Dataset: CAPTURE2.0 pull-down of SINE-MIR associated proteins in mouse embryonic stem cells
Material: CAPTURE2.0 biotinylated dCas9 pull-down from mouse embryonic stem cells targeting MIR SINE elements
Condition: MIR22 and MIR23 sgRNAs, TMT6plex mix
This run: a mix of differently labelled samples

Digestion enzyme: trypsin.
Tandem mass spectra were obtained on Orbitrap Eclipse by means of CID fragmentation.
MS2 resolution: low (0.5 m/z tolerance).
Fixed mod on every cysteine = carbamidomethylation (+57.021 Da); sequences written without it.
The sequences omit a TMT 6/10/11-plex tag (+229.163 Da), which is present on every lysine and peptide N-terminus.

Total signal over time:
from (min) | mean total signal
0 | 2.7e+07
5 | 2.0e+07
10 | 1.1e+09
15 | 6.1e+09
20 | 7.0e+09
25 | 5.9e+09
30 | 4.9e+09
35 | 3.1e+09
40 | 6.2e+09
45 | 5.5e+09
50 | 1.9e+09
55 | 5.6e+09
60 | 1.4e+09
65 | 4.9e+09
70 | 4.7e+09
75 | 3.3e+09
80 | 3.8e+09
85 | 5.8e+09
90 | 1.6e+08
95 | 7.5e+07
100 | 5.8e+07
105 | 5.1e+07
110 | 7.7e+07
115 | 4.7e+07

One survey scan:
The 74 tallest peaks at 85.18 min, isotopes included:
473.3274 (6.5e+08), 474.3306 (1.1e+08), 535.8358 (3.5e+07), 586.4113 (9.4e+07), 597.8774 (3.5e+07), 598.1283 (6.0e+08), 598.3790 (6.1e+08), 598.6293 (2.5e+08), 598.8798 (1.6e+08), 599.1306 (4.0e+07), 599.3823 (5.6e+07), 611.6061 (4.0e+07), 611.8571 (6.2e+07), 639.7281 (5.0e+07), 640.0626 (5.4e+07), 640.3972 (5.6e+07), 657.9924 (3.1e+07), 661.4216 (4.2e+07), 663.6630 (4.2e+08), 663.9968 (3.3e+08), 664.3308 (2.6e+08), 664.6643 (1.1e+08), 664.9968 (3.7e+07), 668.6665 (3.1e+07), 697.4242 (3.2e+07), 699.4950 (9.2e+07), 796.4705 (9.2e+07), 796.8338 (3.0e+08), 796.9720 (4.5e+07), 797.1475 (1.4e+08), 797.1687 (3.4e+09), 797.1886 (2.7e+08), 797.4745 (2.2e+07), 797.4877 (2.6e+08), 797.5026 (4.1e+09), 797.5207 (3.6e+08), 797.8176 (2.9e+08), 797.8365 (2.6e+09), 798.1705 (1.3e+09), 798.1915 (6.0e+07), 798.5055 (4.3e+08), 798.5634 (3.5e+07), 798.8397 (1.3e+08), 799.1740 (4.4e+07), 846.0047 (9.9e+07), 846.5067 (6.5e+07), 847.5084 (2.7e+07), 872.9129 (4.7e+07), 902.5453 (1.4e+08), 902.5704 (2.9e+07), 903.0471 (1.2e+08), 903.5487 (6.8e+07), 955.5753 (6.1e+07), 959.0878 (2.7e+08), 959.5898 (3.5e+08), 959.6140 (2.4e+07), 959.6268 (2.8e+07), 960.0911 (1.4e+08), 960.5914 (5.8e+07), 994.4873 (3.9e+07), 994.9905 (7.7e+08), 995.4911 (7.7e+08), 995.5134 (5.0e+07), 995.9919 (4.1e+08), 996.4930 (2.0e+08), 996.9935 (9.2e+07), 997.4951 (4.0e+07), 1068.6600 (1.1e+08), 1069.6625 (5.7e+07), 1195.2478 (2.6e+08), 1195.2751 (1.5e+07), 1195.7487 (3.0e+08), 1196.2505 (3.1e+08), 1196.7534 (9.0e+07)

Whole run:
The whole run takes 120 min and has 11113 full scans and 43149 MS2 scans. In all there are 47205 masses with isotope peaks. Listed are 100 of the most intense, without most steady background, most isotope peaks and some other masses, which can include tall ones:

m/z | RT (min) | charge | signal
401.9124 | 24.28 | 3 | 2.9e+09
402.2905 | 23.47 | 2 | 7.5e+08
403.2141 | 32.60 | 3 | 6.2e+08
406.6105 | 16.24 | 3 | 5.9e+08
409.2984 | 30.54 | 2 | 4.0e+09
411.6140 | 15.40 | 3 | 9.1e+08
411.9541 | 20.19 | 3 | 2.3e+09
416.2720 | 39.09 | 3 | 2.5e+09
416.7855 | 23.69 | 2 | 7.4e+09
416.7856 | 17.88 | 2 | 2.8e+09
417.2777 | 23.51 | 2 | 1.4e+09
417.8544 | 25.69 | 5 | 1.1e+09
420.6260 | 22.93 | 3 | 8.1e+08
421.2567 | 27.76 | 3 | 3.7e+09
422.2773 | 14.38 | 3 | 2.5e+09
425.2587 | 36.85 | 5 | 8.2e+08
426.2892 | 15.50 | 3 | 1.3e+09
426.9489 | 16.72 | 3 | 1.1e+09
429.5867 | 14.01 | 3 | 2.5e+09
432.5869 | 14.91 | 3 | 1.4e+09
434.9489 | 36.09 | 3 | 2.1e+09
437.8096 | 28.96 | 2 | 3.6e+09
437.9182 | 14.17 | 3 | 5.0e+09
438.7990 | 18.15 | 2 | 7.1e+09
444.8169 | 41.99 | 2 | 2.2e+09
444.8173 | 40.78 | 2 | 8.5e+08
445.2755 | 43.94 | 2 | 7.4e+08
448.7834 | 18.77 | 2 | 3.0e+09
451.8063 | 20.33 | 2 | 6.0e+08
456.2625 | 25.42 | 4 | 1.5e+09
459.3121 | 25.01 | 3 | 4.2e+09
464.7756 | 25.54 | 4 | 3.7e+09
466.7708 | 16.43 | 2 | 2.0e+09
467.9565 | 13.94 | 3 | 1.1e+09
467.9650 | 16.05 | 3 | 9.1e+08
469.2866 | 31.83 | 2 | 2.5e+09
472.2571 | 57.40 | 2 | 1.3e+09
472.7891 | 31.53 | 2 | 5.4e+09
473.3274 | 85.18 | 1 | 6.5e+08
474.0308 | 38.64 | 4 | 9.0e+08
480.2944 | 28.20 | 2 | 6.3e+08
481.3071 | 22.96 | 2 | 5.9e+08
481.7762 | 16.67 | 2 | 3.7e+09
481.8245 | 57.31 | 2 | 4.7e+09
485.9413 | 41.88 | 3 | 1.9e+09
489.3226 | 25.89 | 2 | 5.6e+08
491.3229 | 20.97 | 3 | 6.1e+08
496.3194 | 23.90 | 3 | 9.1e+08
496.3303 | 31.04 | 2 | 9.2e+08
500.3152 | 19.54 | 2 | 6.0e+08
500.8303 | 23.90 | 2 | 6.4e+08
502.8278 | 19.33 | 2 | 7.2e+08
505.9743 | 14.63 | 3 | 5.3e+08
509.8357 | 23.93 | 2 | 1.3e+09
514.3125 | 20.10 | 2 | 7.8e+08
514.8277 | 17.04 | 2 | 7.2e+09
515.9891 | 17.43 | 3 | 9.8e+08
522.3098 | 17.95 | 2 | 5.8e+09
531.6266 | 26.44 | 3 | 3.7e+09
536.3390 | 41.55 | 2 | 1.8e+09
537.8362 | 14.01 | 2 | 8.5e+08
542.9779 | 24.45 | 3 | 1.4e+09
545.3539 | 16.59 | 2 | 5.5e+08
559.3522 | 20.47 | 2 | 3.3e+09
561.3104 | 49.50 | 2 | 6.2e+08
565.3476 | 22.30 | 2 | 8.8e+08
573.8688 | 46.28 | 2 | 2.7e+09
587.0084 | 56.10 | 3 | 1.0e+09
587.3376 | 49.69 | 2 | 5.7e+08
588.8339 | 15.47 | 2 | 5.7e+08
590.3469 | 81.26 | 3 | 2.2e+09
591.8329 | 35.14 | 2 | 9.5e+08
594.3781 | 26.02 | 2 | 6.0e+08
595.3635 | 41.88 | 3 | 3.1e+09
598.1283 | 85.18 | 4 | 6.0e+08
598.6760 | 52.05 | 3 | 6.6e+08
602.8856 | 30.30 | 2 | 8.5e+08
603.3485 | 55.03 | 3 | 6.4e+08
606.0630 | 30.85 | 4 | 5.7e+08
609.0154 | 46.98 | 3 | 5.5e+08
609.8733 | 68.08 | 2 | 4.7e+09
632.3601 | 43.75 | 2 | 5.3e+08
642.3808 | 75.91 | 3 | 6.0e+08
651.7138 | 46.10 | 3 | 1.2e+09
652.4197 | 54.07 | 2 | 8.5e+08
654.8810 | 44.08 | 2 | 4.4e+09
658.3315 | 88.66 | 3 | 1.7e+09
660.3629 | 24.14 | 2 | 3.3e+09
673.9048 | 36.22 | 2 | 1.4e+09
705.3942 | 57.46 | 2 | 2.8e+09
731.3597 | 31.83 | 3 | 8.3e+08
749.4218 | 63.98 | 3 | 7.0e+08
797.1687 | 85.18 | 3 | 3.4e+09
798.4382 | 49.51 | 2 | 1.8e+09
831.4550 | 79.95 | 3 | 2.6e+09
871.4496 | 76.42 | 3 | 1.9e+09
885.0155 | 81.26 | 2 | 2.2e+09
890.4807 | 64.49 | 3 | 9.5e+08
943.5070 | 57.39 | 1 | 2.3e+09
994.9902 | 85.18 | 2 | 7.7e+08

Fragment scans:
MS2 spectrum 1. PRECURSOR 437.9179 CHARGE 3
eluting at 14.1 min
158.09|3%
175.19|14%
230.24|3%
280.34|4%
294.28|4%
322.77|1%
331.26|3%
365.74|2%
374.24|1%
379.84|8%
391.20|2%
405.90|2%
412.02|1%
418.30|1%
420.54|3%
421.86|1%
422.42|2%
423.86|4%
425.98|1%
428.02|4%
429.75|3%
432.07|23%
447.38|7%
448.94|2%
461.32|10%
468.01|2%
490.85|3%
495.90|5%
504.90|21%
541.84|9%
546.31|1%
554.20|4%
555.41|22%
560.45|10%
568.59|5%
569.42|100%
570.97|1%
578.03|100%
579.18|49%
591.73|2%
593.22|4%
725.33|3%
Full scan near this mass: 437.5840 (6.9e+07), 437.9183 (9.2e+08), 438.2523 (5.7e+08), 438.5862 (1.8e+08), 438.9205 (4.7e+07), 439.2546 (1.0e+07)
Fragment matches: 175.19 is y1, 554.20 is y4, 725.33 is y6, 294.28 is b1(2+), 379.84 is b3(2+), 461.32 is b4(2+), 504.90 is b5(2+), 569.42 is b6(2+), 158.09 is y1-NH3, 495.90 is b5-H2O(2+), 560.45 is b6-H2O(2+), 432.07 is precursor-H2O(3+)
First choice: KGNYSER
Match probability: 99%
Protein: Histone H2A type 1-B (H2ac4, C0HKE1) (or a close relative)

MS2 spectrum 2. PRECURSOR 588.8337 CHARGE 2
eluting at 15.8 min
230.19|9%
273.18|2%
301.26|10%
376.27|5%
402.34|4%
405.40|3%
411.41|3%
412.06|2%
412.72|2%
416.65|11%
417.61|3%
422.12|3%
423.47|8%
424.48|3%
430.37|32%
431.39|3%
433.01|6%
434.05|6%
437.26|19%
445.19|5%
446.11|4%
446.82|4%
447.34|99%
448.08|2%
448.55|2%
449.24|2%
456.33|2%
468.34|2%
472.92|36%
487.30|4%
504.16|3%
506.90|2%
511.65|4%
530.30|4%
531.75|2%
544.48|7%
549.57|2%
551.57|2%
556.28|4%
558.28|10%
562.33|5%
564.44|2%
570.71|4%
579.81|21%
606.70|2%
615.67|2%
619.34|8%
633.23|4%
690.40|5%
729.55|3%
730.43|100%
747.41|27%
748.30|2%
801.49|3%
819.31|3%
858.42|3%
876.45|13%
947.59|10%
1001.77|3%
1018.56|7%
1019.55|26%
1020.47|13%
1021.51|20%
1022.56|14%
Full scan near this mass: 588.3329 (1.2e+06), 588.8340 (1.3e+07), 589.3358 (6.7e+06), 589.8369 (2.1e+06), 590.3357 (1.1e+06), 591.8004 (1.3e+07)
Fragment matches: 376.27 is y1, 447.34 is y2, 562.33 is y3, 619.34 is y4, 690.40 is y5, 747.41 is y6, 876.45 is y7, 301.26 is b1, 430.37 is b2, 487.30 is b3, 558.28 is b4, 730.43 is b6, 801.49 is b7, 858.42 is y7-H2O, 273.18 is a1, 402.34 is a2, 530.30 is a4, 579.81 is precursor-H2O(2+), 431.39 is b2+i, 748.30 is y6+i
First choice: AEGAGDAK
Match probability: 99%
Protein: Non-histone chromosomal protein HMG-17 (Hmgn2, P09602)

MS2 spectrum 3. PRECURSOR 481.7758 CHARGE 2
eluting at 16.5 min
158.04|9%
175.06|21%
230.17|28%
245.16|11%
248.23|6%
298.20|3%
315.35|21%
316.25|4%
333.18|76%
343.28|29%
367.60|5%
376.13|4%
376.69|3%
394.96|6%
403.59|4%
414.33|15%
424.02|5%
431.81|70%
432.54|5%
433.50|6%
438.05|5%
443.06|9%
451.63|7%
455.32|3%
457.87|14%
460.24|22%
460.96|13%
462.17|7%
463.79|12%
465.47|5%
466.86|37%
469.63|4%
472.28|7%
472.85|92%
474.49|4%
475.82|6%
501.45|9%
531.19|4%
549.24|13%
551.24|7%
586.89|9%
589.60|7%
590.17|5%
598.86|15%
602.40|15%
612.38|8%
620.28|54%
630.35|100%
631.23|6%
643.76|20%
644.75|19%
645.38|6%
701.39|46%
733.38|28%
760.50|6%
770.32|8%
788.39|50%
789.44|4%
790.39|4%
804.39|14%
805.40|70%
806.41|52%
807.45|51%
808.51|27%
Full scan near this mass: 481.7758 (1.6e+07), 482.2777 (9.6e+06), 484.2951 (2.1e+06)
Fragment matches: 175.06 is y1, 333.18 is y3, 549.24 is y5, 620.28 is y6, 343.28 is b1, 414.33 is b2, 501.45 is b3, 630.35 is b4, 701.39 is b5, 788.39 is b6, 158.04 is y1-NH3, 245.16 is y2-NH3, 531.19 is y5-H2O, 612.38 is b4-H2O, 770.32 is b6-H2O, 472.85 is precursor-H2O(2+), 631.23 is b4+i, 789.44 is b6+i
First choice: IASEASR
Match probability: 99%
Protein: Histone H2B type 1-F/J/L (H2bc7, P10853) (or a close relative)

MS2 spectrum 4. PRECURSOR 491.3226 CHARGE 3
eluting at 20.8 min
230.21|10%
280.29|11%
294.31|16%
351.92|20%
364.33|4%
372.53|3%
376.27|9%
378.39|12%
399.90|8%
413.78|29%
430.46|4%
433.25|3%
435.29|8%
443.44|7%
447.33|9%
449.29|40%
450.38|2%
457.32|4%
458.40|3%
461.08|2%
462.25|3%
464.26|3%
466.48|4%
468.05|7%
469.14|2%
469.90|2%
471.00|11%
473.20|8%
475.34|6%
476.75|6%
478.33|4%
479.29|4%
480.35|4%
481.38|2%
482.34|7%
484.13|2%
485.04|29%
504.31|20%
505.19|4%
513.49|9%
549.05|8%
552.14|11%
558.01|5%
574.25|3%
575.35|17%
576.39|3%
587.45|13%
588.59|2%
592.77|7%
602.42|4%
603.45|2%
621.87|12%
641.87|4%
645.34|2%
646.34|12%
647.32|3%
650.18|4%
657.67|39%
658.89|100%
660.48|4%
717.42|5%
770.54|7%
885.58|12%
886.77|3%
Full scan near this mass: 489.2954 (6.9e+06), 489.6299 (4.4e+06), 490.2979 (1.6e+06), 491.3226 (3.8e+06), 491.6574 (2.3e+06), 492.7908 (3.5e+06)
Fragment matches: 376.27 is y1, 447.33 is y2, 504.31 is y3, 575.35 is y4, 646.34 is y5, 717.42 is y6, 885.58 is y8, 443.44 is y8(2+), 587.45 is b1, 294.31 is b1(2+), 378.39 is b3(2+), 413.78 is b4(2+), 449.29 is b5(2+), 485.04 is b6(2+), 513.49 is b7(2+), 549.05 is b8(2+), 505.19 is y3+i, 576.39 is y4+i, 588.59 is b1+i, 647.32 is y5+i, 886.77 is y8+i
First choice: KPAAAAGAK
Match probability: 99%
Protein: Histone H1.3 (H1-3, P43277) (or a close relative)

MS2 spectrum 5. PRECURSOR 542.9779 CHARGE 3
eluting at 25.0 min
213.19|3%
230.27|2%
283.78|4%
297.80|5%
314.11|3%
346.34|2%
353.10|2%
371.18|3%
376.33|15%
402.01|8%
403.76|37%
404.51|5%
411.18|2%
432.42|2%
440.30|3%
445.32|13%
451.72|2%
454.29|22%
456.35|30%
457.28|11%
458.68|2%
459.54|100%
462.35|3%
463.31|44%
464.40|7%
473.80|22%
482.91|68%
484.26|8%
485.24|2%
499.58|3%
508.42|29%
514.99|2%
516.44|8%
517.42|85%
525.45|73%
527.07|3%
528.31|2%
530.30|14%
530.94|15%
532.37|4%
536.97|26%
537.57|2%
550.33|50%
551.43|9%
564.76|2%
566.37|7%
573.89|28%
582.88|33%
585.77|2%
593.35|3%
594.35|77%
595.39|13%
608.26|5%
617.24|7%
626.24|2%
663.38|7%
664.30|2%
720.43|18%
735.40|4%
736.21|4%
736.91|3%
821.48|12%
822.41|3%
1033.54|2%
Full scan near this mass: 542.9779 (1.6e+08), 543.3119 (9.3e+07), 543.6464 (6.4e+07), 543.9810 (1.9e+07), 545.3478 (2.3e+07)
Fragment matches: 376.33 is y1, 463.31 is y2, 550.33 is y3, 663.38 is y4, 720.43 is y5, 821.48 is y6, 411.18 is y6(2+), 1033.54 is y8, 517.42 is y8(2+), 585.77 is y9(2+), 594.35 is b3, 297.80 is b3(2+), 403.76 is b5(2+), 454.29 is b6(2+), 482.91 is b7(2+), 582.88 is b9(2+), 532.37 is y3-H2O, 508.42 is y8-H2O(2+), 440.30 is b2-NH3, 473.80 is b7-H2O(2+), 530.30 is b8-H2O(2+), 573.89 is b9-H2O(2+), 566.37 is a3, 445.32 is y2-H2O or b6-H2O(2+), 536.97 is precursor-H2O(3+), 464.40 is y2+i, 551.43 is y3+i, 595.39 is b3+i, 664.30 is y4+i, 822.41 is y6+i
First choice: QVHPDTGISSK
Match probability: 99%
Protein: Histone H2B type 1-H (H2bc9, Q64478) (or a close relative)

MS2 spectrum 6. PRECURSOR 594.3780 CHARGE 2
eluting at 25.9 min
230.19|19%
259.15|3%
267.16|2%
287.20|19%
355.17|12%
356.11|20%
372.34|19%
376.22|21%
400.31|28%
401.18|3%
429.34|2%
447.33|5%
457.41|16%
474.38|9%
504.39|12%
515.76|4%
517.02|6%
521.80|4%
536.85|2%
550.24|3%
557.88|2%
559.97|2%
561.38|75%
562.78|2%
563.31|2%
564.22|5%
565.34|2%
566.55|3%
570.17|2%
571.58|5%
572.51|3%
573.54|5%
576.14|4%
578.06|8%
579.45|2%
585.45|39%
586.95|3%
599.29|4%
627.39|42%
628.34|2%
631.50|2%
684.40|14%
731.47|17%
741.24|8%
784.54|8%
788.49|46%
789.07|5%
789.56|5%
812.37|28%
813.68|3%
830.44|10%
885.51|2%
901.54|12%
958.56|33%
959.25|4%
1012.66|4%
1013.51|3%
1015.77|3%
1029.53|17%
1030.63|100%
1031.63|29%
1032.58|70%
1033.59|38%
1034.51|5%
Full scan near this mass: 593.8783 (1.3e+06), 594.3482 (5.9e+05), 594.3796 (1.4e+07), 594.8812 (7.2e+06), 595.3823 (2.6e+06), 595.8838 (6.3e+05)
Fragment matches: 376.22 is y1, 504.39 is y2, 561.38 is y3, 788.49 is y5, 901.54 is y6, 287.20 is b1, 400.31 is b2, 627.39 is b4, 684.40 is b5, 812.37 is b6, 259.15 is a1, 372.34 is a2, 784.54 is a6, 585.45 is precursor-H2O(2+), 401.18 is b2+i, 628.34 is b4+i
First choice: GILNGQK
Match probability: 90%
Protein: Tyrosine-protein kinase BAZ1B (Baz1b, Q9Z277)

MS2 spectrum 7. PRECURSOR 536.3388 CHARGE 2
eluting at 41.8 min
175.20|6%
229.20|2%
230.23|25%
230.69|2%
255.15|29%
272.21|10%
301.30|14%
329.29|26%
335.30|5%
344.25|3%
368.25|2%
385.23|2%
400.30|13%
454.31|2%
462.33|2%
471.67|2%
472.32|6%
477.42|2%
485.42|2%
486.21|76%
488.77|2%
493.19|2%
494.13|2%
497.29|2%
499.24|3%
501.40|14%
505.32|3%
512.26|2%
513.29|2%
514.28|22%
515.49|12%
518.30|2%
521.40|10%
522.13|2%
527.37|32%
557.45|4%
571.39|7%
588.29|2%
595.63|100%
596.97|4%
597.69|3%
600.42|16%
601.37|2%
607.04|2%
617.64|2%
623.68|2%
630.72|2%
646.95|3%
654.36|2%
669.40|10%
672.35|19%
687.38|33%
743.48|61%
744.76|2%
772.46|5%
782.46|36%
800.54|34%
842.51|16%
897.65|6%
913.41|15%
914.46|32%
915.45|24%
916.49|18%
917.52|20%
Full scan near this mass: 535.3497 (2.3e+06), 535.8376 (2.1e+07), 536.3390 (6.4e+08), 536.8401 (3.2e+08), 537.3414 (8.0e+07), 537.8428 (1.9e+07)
Fragment matches: 175.20 is y1, 272.21 is y2, 385.23 is y3, 472.32 is y4, 571.39 is y5, 672.35 is y6, 743.48 is y7, 329.29 is b1, 400.30 is b2, 501.40 is b3, 600.42 is b4, 687.38 is b5, 800.54 is b6, 897.65 is b7, 255.15 is y2-NH3, 454.31 is y4-H2O, 654.36 is y6-H2O, 669.40 is b5-H2O, 782.46 is b6-H2O, 301.30 is a1, 527.37 is precursor-H2O(2+), 601.37 is b4+i
First choice: VATVSLPR
Match probability: 99%
Protein: Trypsin (P00761, Sus scrofa), a common contaminant

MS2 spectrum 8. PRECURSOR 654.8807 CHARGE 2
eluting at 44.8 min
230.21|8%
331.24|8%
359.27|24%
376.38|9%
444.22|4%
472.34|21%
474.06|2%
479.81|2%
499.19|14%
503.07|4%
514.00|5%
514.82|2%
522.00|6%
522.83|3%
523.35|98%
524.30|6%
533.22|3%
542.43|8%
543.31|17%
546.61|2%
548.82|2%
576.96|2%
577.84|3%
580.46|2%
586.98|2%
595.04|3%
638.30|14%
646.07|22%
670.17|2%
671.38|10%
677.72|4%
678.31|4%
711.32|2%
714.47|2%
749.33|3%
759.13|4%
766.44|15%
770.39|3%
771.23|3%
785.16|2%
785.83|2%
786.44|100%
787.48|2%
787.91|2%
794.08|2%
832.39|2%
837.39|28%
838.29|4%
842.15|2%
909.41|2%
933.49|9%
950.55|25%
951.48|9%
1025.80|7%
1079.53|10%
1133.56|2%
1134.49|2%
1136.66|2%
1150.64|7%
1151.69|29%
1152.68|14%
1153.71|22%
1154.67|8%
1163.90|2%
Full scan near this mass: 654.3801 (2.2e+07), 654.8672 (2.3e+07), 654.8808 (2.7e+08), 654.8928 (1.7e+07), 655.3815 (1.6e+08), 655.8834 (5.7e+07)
Fragment matches: 376.38 is y1, 523.35 is y2, 638.30 is y3, 766.44 is y4, 837.39 is y5, 950.55 is y6, 472.34 is b2, 543.31 is b3, 671.38 is b4, 786.44 is b5, 933.49 is b6, 749.33 is y4-NH3, 331.24 is a1, 444.22 is a2, 359.27 is b1 or y1-NH3, 646.07 is precursor-H2O(2+), 524.30 is y2+i, 787.48 is b5+i, 838.29 is y5+i, 951.48 is y6+i
First choice: EIAQDFK
Match probability: 99%
Protein: Histone H3.2 (H3c2, P84228) (or a close relative)

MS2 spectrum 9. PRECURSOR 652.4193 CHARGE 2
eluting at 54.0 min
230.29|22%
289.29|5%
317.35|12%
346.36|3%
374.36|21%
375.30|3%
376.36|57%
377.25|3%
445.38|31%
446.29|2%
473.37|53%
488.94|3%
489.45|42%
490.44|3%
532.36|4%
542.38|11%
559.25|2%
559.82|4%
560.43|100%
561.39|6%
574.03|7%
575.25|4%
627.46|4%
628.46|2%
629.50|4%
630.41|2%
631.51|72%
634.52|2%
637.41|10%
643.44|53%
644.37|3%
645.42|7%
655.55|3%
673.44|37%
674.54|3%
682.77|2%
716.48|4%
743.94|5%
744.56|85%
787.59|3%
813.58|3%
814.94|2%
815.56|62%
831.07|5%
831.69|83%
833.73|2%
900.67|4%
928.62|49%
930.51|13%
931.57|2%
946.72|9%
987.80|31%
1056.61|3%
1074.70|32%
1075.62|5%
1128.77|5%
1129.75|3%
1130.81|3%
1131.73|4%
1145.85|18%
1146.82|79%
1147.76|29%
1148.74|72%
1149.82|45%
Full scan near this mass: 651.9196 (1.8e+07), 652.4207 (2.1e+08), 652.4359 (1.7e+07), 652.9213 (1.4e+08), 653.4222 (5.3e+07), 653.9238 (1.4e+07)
Fragment matches: 376.36 is y1, 489.45 is y2, 631.51 is y4, 744.56 is y5, 831.69 is y6, 930.51 is y7, 987.80 is y8, 317.35 is b1, 374.36 is b2, 473.37 is b3, 673.44 is b5, 815.56 is b7, 928.62 is b8, 813.58 is y6-H2O, 542.38 is b4-H2O, 655.55 is b5-H2O, 289.29 is a1, 346.36 is a2, 445.38 is a3, 532.36 is a4, 716.48 is a6, 787.59 is a7, 900.67 is a8, 560.43 is y3 or b4, 643.44 is precursor-H2O(2+), 375.30 is b2+i, 377.25 is y1+i, 490.44 is y2+i, 674.54 is b5+i, 931.57 is y7+i
First choice: SGVSLAALK
Match probability: 99%
Protein: Histone H1.2 (H1-2, P15864) (or a close relative)

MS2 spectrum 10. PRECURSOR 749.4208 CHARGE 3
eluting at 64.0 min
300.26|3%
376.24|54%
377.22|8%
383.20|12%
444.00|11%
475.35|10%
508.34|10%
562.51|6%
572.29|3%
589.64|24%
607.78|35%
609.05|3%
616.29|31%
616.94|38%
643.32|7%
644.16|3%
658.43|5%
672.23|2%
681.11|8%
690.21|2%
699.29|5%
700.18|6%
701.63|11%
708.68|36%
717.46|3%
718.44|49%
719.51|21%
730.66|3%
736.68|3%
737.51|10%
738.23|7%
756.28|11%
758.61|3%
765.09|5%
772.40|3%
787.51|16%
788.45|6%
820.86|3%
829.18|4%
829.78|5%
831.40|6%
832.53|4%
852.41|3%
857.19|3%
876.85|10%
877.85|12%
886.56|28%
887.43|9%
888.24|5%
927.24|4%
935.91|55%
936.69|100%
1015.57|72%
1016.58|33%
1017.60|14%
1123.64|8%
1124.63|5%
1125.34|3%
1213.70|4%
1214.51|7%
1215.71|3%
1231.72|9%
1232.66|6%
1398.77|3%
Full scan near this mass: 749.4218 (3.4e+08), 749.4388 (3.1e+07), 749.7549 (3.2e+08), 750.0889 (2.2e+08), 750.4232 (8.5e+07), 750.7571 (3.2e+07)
Fragment matches: 376.24 is y1, 475.35 is y2, 718.44 is y4, 831.40 is y5, 1231.72 is y9, 616.29 is y9(2+), 681.11 is y10(2+), 730.66 is y11(2+), 658.43 is b4, 787.51 is b5, 886.56 is b6, 444.00 is b6(2+), 1015.57 is b7, 508.34 is b7(2+), 708.68 is b11(2+), 765.09 is b12(2+), 935.91 is b15(2+), 572.29 is y3-NH3, 1213.70 is y9-H2O, 377.22 is y1+i, 719.51 is y4+i, 788.45 is b5+i, 887.43 is b6+i, 1016.58 is b7+i, 1232.66 is y9+i
First choice: TITLEVEPSDTIENVK
Match probability: 99%
Protein: Ubiquitin-ribosomal protein eS31 fusion protein (Rps27a, P62983) (or a close relative)

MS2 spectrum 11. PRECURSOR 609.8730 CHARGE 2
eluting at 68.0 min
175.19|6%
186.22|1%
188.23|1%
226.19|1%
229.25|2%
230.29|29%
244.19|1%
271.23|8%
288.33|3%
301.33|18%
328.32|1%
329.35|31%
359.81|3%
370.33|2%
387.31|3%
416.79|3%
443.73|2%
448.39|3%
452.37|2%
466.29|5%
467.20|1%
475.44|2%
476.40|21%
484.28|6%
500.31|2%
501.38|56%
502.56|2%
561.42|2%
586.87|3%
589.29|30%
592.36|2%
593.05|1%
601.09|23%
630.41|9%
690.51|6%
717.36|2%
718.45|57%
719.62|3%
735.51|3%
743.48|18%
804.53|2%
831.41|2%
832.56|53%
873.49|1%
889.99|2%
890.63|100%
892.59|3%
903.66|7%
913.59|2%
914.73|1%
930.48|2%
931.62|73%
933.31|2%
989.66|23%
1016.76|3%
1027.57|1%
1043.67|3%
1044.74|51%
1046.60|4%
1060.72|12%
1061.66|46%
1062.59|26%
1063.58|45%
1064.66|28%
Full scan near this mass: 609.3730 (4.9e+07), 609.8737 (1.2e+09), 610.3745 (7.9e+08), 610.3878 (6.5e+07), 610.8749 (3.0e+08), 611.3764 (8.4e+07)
Fragment matches: 175.19 is y1, 288.33 is y2, 387.31 is y3, 501.38 is y4, 630.41 is y5, 743.48 is y6, 890.63 is y7, 329.35 is b1, 476.40 is b2, 589.29 is b3, 718.45 is b4, 832.56 is b5, 931.62 is b6, 1044.74 is b7, 271.23 is y2-NH3, 484.28 is y4-NH3, 301.33 is a1, 448.39 is a2, 561.42 is a3, 690.51 is a4, 903.66 is a6, 1016.76 is a7, 601.09 is precursor-H2O(2+), 502.56 is y4+i, 719.62 is b4+i
First choice: VFLENVIR
Match probability: 99%
Protein: Histone H4 (H4c1, P62806)

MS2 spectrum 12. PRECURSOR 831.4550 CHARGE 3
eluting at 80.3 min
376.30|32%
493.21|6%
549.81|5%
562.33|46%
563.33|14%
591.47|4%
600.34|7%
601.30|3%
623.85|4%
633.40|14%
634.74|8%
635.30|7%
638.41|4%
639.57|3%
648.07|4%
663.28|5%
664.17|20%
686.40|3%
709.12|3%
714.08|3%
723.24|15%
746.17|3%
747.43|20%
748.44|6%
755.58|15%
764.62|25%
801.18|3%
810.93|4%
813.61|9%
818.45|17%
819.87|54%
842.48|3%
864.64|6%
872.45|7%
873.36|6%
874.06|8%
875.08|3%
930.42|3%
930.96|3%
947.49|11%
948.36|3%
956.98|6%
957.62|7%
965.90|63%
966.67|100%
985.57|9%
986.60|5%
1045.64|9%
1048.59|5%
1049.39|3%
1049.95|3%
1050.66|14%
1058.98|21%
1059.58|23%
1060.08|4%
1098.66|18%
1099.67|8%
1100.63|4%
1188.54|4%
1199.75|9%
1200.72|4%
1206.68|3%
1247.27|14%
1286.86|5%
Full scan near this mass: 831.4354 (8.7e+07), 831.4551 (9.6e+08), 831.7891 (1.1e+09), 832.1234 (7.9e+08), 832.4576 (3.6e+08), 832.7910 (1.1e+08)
Fragment matches: 376.30 is y1, 562.33 is y2, 633.40 is y3, 747.43 is y4, 818.45 is y5, 947.49 is y6, 1048.59 is y7, 1206.68 is y9, 810.93 is y13(2+), 686.40 is b4, 872.45 is b5, 985.57 is b6, 1098.66 is b7, 1199.75 is b8, 1286.86 is b9, 723.24 is b11(2+), 965.90 is b16(2+), 1058.98 is b17(2+), 764.62 is b12-H2O(2+), 956.98 is b16-H2O(2+), 563.33 is y2+i, 748.44 is y4+i, 948.36 is y6+i, 986.60 is b6+i, 1099.67 is b7+i, 1200.72 is b8+i
First choice: INTQWLLTSGTTEANAWK
Match probability: 99%
Protein: Streptavidin (P22629, Streptomyces avidinii), a common contaminant

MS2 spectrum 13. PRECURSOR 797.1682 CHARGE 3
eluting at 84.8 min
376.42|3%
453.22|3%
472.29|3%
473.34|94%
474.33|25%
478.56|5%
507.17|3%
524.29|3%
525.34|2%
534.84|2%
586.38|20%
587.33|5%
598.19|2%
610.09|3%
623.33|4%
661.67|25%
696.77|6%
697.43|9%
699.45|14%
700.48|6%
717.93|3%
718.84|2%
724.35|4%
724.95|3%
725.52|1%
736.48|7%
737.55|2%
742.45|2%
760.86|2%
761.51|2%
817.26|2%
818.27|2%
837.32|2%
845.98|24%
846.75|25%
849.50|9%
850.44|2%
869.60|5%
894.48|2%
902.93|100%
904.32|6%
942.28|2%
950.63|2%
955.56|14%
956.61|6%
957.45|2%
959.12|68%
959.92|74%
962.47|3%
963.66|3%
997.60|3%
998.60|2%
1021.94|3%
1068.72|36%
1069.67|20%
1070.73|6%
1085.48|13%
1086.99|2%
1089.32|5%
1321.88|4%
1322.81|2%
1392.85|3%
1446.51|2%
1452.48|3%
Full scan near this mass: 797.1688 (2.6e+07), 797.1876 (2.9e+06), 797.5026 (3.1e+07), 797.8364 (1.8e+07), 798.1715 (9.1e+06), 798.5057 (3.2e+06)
Fragment matches: 376.42 is y1, 473.34 is y2, 586.38 is y3, 699.45 is y4, 869.60 is y6, 997.60 is y7, 1321.88 is y10, 661.67 is y10(2+), 717.93 is y11(2+), 742.45 is b5, 955.56 is b8, 1068.72 is b9, 534.84 is b9(2+), 1392.85 is b12, 760.86 is b13(2+), 845.98 is b15(2+), 902.93 is b16(2+), 959.12 is b17(2+), 724.35 is b5-H2O, 474.33 is y2+i, 587.33 is y3+i, 700.48 is y4+i, 956.61 is b8+i, 998.60 is y7+i, 1069.67 is b9+i, 1322.81 is y10+i
First choice: VTIAQGGVLPNIQAVLLPK
Match probability: 99%
Protein: Histone H2AX (H2ax, P27661) (or a close relative)

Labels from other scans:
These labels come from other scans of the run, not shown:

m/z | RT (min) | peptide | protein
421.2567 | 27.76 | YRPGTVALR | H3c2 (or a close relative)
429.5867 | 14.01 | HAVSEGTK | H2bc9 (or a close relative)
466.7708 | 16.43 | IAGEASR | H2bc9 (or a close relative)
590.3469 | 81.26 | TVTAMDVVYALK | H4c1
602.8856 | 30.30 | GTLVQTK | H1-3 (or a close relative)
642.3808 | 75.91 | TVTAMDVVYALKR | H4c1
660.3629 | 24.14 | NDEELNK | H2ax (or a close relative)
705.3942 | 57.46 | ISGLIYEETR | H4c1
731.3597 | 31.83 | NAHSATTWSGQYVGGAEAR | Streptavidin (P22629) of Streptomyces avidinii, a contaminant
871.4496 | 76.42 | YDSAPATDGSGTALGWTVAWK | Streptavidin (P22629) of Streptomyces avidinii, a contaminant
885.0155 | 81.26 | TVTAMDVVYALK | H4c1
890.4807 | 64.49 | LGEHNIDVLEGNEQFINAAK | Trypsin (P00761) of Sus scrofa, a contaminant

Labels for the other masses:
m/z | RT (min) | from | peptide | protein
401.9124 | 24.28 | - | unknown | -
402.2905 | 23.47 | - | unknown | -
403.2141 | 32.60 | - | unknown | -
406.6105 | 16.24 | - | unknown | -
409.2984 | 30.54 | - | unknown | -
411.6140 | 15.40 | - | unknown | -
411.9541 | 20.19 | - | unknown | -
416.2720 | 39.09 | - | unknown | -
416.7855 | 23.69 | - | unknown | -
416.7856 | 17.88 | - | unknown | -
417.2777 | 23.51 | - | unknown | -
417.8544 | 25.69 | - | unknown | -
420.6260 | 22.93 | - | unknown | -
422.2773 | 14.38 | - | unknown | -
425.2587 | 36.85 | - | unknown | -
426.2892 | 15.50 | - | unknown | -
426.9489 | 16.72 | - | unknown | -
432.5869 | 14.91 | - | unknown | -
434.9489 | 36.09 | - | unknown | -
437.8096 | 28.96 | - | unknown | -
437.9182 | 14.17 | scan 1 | KGNYSER | H2ac4 (or a close relative)
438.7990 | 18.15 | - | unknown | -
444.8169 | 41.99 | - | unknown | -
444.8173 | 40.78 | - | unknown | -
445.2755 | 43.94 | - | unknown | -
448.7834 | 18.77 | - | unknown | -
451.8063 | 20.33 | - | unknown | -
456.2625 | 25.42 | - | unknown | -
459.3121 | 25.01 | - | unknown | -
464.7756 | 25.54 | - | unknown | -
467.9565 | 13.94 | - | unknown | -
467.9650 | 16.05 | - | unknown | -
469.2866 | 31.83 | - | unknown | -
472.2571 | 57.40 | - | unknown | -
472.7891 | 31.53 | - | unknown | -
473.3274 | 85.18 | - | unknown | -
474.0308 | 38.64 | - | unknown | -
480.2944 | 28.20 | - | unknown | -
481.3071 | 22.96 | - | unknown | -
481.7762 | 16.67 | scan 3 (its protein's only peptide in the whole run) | IASEASR | H2bc7 (or a close relative) (rests on one peptide)
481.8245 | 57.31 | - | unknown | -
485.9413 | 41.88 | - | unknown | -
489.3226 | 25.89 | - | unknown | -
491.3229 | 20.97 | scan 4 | KPAAAAGAK | H1-3 (or a close relative)
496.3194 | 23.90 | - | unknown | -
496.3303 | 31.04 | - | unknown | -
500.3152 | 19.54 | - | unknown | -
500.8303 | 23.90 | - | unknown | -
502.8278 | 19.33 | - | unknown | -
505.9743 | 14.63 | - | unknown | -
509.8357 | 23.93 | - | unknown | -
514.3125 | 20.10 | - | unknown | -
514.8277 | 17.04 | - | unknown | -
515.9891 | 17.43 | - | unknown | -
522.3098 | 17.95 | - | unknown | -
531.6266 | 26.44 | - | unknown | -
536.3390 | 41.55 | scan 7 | VATVSLPR | Trypsin (P00761) of Sus scrofa, a contaminant
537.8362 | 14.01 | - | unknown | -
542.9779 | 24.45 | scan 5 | QVHPDTGISSK | H2bc9 (or a close relative)
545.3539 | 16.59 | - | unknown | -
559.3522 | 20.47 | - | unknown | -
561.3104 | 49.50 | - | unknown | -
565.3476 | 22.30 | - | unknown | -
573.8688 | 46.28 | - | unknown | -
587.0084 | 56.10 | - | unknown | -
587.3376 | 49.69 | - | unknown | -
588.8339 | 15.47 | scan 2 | AEGAGDAK | Hmgn2
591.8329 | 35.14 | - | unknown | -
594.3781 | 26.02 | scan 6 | GILNGQK | Baz1b
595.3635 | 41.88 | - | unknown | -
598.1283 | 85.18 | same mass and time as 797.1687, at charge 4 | VTIAQGGVLPNIQAVLLPK | H2ax (or a close relative)
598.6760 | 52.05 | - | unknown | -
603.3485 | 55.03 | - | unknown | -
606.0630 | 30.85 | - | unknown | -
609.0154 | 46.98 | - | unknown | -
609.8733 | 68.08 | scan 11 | VFLENVIR | H4c1
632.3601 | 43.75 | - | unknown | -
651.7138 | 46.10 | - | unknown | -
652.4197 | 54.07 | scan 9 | SGVSLAALK | H1-2 (or a close relative)
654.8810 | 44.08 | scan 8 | EIAQDFK | H3c2 (or a close relative)
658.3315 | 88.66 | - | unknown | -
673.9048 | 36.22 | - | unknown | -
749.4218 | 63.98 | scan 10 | TITLEVEPSDTIENVK | Rps27a (or a close relative)
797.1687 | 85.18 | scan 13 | VTIAQGGVLPNIQAVLLPK | H2ax (or a close relative)
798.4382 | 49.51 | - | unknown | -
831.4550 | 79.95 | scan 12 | INTQWLLTSGTTEANAWK | Streptavidin (P22629) of Streptomyces avidinii, a contaminant
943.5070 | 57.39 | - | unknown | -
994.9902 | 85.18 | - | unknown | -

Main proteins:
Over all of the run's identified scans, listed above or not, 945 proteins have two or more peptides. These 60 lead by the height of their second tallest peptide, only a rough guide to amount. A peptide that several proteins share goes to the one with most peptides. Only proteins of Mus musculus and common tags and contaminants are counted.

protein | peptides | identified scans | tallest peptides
Histone H2B type 1-H (H2bc9, Q64478) (or a close relative) | 21 | 243 | 6.3e+09 6.1e+09 2.5e+09
Histone H3.2 (H3c2, P84228) | 23 | 145 | 5.0e+09 4.4e+09 3.7e+09
Histone H2AX (H2ax, P27661) | 23 | 170 | 5.6e+09 3.4e+09 3.3e+09
Histone H4 (H4c1, P62806) | 21 | 283 | 4.7e+09 2.8e+09 2.2e+09
Streptavidin (P22629, Streptomyces avidinii), a common contaminant | 36 | 191 | 2.6e+09 1.9e+09 8.3e+08
Trypsin (P00761, Sus scrofa), a common contaminant | 11 | 67 | 1.8e+09 9.5e+08 7.3e+08
Histone H1.2 (H1-2, P15864) | 23 | 64 | 1.1e+09 8.5e+08 4.3e+08
Histone H1.3 (H1-3, P43277) | 10 | 26 | 8.5e+08 6.1e+08 2.1e+08
Ubiquitin-ribosomal protein eS31 fusion protein (Rps27a, P62983) (or a close relative) | 9 | 37 | 7.0e+08 5.1e+08 8.8e+07
Non-histone chromosomal protein HMG-17 (Hmgn2, P09602) | 11 | 25 | 5.7e+08 4.6e+08 9.1e+07
Histone H2A.Z (H2az1, P0C0S6) (or a close relative) | 5 | 17 | 4.6e+08 3.2e+08 6.3e+05
Histone H1.1 (H1-1, P43275) | 11 | 21 | 2.2e+08 2.1e+08 1.6e+08
Vimentin (Vim, P20152) | 52 | 124 | 1.7e+08 1.7e+08 1.6e+08
Non-histone chromosomal protein HMG-14 (Hmgn1, P18608) | 10 | 18 | 2.1e+08 1.5e+08 9.3e+06
PC4 and SFRS1-interacting protein (Psip1, Q99JF8) | 40 | 69 | 1.4e+08 1.4e+08 1.3e+08
Histone H1.5 (H1-5, P43276) | 12 | 26 | 1.7e+08 1.4e+08 1.3e+08
High mobility group protein B2 (Hmgb2, P30681) | 16 | 29 | 1.7e+08 1.2e+08 8.0e+07
Lamin-B1 (Lmnb1, P14733) | 56 | 104 | 1.1e+08 9.6e+07 9.5e+07
Nucleolin (Ncl, P09405) | 51 | 65 | 1.0e+08 9.6e+07 5.8e+07
Tyrosine-protein kinase BAZ1B (Baz1b, Q9Z277) | 61 | 64 | 6.0e+08 9.6e+07 2.1e+07
High mobility group protein B1 (Hmgb1, P63158) | 10 | 20 | 8.1e+07 8.1e+07 5.4e+07
Core histone macro-H2A.1 (Macroh2a1, Q9QZQ8) | 19 | 26 | 1.5e+08 7.4e+07 4.9e+07
Keratin, type II cytoskeletal 1 (KRT1, P04264, Homo sapiens), a common contaminant | 34 | 41 | 8.4e+07 7.0e+07 6.0e+07
Keratin, type I cytoskeletal 18 (Krt18, P05784) | 33 | 36 | 6.3e+07 5.9e+07 1.9e+07
Transcription intermediary factor 1-beta (Trim28, Q62318) | 32 | 43 | 5.9e+07 4.9e+07 2.6e+07
Delta(14)-sterol reductase LBR (Lbr, Q3U9G9) | 28 | 35 | 6.0e+07 4.9e+07 4.2e+07
Keratin, type I cytoskeletal 9 (KRT9, P35527, Homo sapiens), a common contaminant | 29 | 37 | 5.5e+07 4.5e+07 4.0e+07
Core histone macro-H2A.2 (Macroh2a2, Q8CCK0) | 17 | 21 | 5.4e+07 4.5e+07 4.1e+07
Glyceraldehyde-3-phosphate dehydrogenase (Gapdh, P16858) | 21 | 33 | 5.0e+07 4.3e+07 3.5e+07
High mobility group protein HMG-I/HMG-Y (Hmga1, P17095) | 12 | 13 | 1.9e+08 3.8e+07 2.8e+07
Chromobox protein homolog 3 (Cbx3, P23198) | 7 | 8 | 3.7e+07 3.7e+07 2.1e+07
Keratin, type II cytoskeletal 8 (Krt8, P11679) | 32 | 40 | 3.7e+07 3.5e+07 2.6e+07
Keratin, type I cytoskeletal 10 (KRT10, P13645, Homo sapiens), a common contaminant | 32 | 39 | 4.5e+07 3.5e+07 2.3e+07
Elongation factor 1-alpha 1 (Eef1a1, P10126) | 17 | 19 | 3.6e+07 3.5e+07 3.2e+07
Protein RCC2 (Rcc2, Q8BK67) | 27 | 32 | 3.8e+07 3.4e+07 3.3e+07
Probable ATP-dependent RNA helicase DDX5 (Ddx5, Q61656) | 33 | 36 | 4.5e+07 3.3e+07 2.4e+07
Heterogeneous nuclear ribonucleoprotein U (Hnrnpu, Q8VEK3) | 35 | 38 | 3.8e+07 3.2e+07 2.3e+07
Peptidyl-prolyl cis-trans isomerase A (Ppia, P17742) | 13 | 18 | 6.9e+07 3.2e+07 2.5e+07
Histone H1.4 (H1-4, P43274) | 7 | 17 | 1.6e+08 3.2e+07 2.9e+07
Nucleophosmin (Npm1, Q61937) | 13 | 14 | 4.0e+07 3.2e+07 2.6e+07
SWI/SNF-related matrix-associated actin-dependent regulator of chromatin subfamily A member 5 (Smarca5, Q91ZW3) | 59 | 68 | 3.1e+07 3.0e+07 2.4e+07
H1.10 linker histone (H1f10, A0A991ENW0) | 15 | 18 | 3.2e+07 3.0e+07 2.9e+07
Lamina-associated polypeptide 2, isoforms alpha/zeta (Tmpo, Q61033) | 27 | 33 | 4.2e+07 2.6e+07 1.8e+07
Non-POU domain-containing octamer-binding protein (Nono, Q99K48) | 22 | 25 | 3.1e+07 2.6e+07 1.6e+07
Regulator of chromosome condensation (Rcc1, Q8VE37) | 15 | 20 | 6.1e+07 2.6e+07 1.3e+07
Serine/arginine-rich splicing factor 6 (Srsf6, Q3TWW8) | 11 | 14 | 3.1e+07 2.6e+07 2.3e+07
Nuclear ubiquitous casein and cyclin-dependent kinase substrate 1 (Nucks1, Q80XU3) | 6 | 8 | 2.7e+07 2.5e+07 1.9e+07
Prelamin-A/C (Lmna, P48678) | 36 | 37 | 2.7e+07 2.4e+07 2.0e+07
Thyroid hormone receptor-associated protein 3 (Thrap3, Q569Z6) | 26 | 29 | 3.9e+07 2.4e+07 2.3e+07
FACT complex subunit SSRP1 (Ssrp1, Q08943) | 25 | 26 | 3.5e+07 2.4e+07 2.1e+07
Lamina-associated polypeptide 2, isoforms beta/delta/epsilon/gamma (Tmpo, Q61029) | 10 | 13 | 3.8e+07 2.4e+07 2.1e+07
RNA-binding motif protein, X chromosome (Rbmx, Q9WV02) | 15 | 20 | 2.7e+07 2.3e+07 2.0e+07
Histone H2A type 1-B (H2ac4, C0HKE1) (or a close relative) | 3 | 10 | 5.0e+09 2.3e+07 5.4e+06
Nucleoprotein TPR (Tpr, F6ZDS4) | 113 | 121 | 2.5e+07 2.2e+07 2.1e+07
DNA topoisomerase 2-alpha (Top2a, Q01320) | 75 | 86 | 2.3e+07 2.2e+07 1.8e+07
Germ cell nuclear acidic protein (Gcna, A0A1D9BZF0) | 19 | 22 | 3.0e+07 2.2e+07 5.3e+06
Nucleolar transcription factor 1 (Ubtf, P25976) | 28 | 28 | 2.8e+07 2.1e+07 1.3e+07
Bcl-2-associated transcription factor 1 (Bclaf1, Q8K019) | 24 | 26 | 2.3e+07 2.1e+07 1.9e+07
Serine/arginine-rich splicing factor 1 (Srsf1, Q6PDM2) | 12 | 17 | 2.2e+07 2.1e+07 8.7e+06
Polypyrimidine tract-binding protein 1 (Ptbp1, P17225) | 13 | 15 | 2.7e+07 2.1e+07 1.4e+07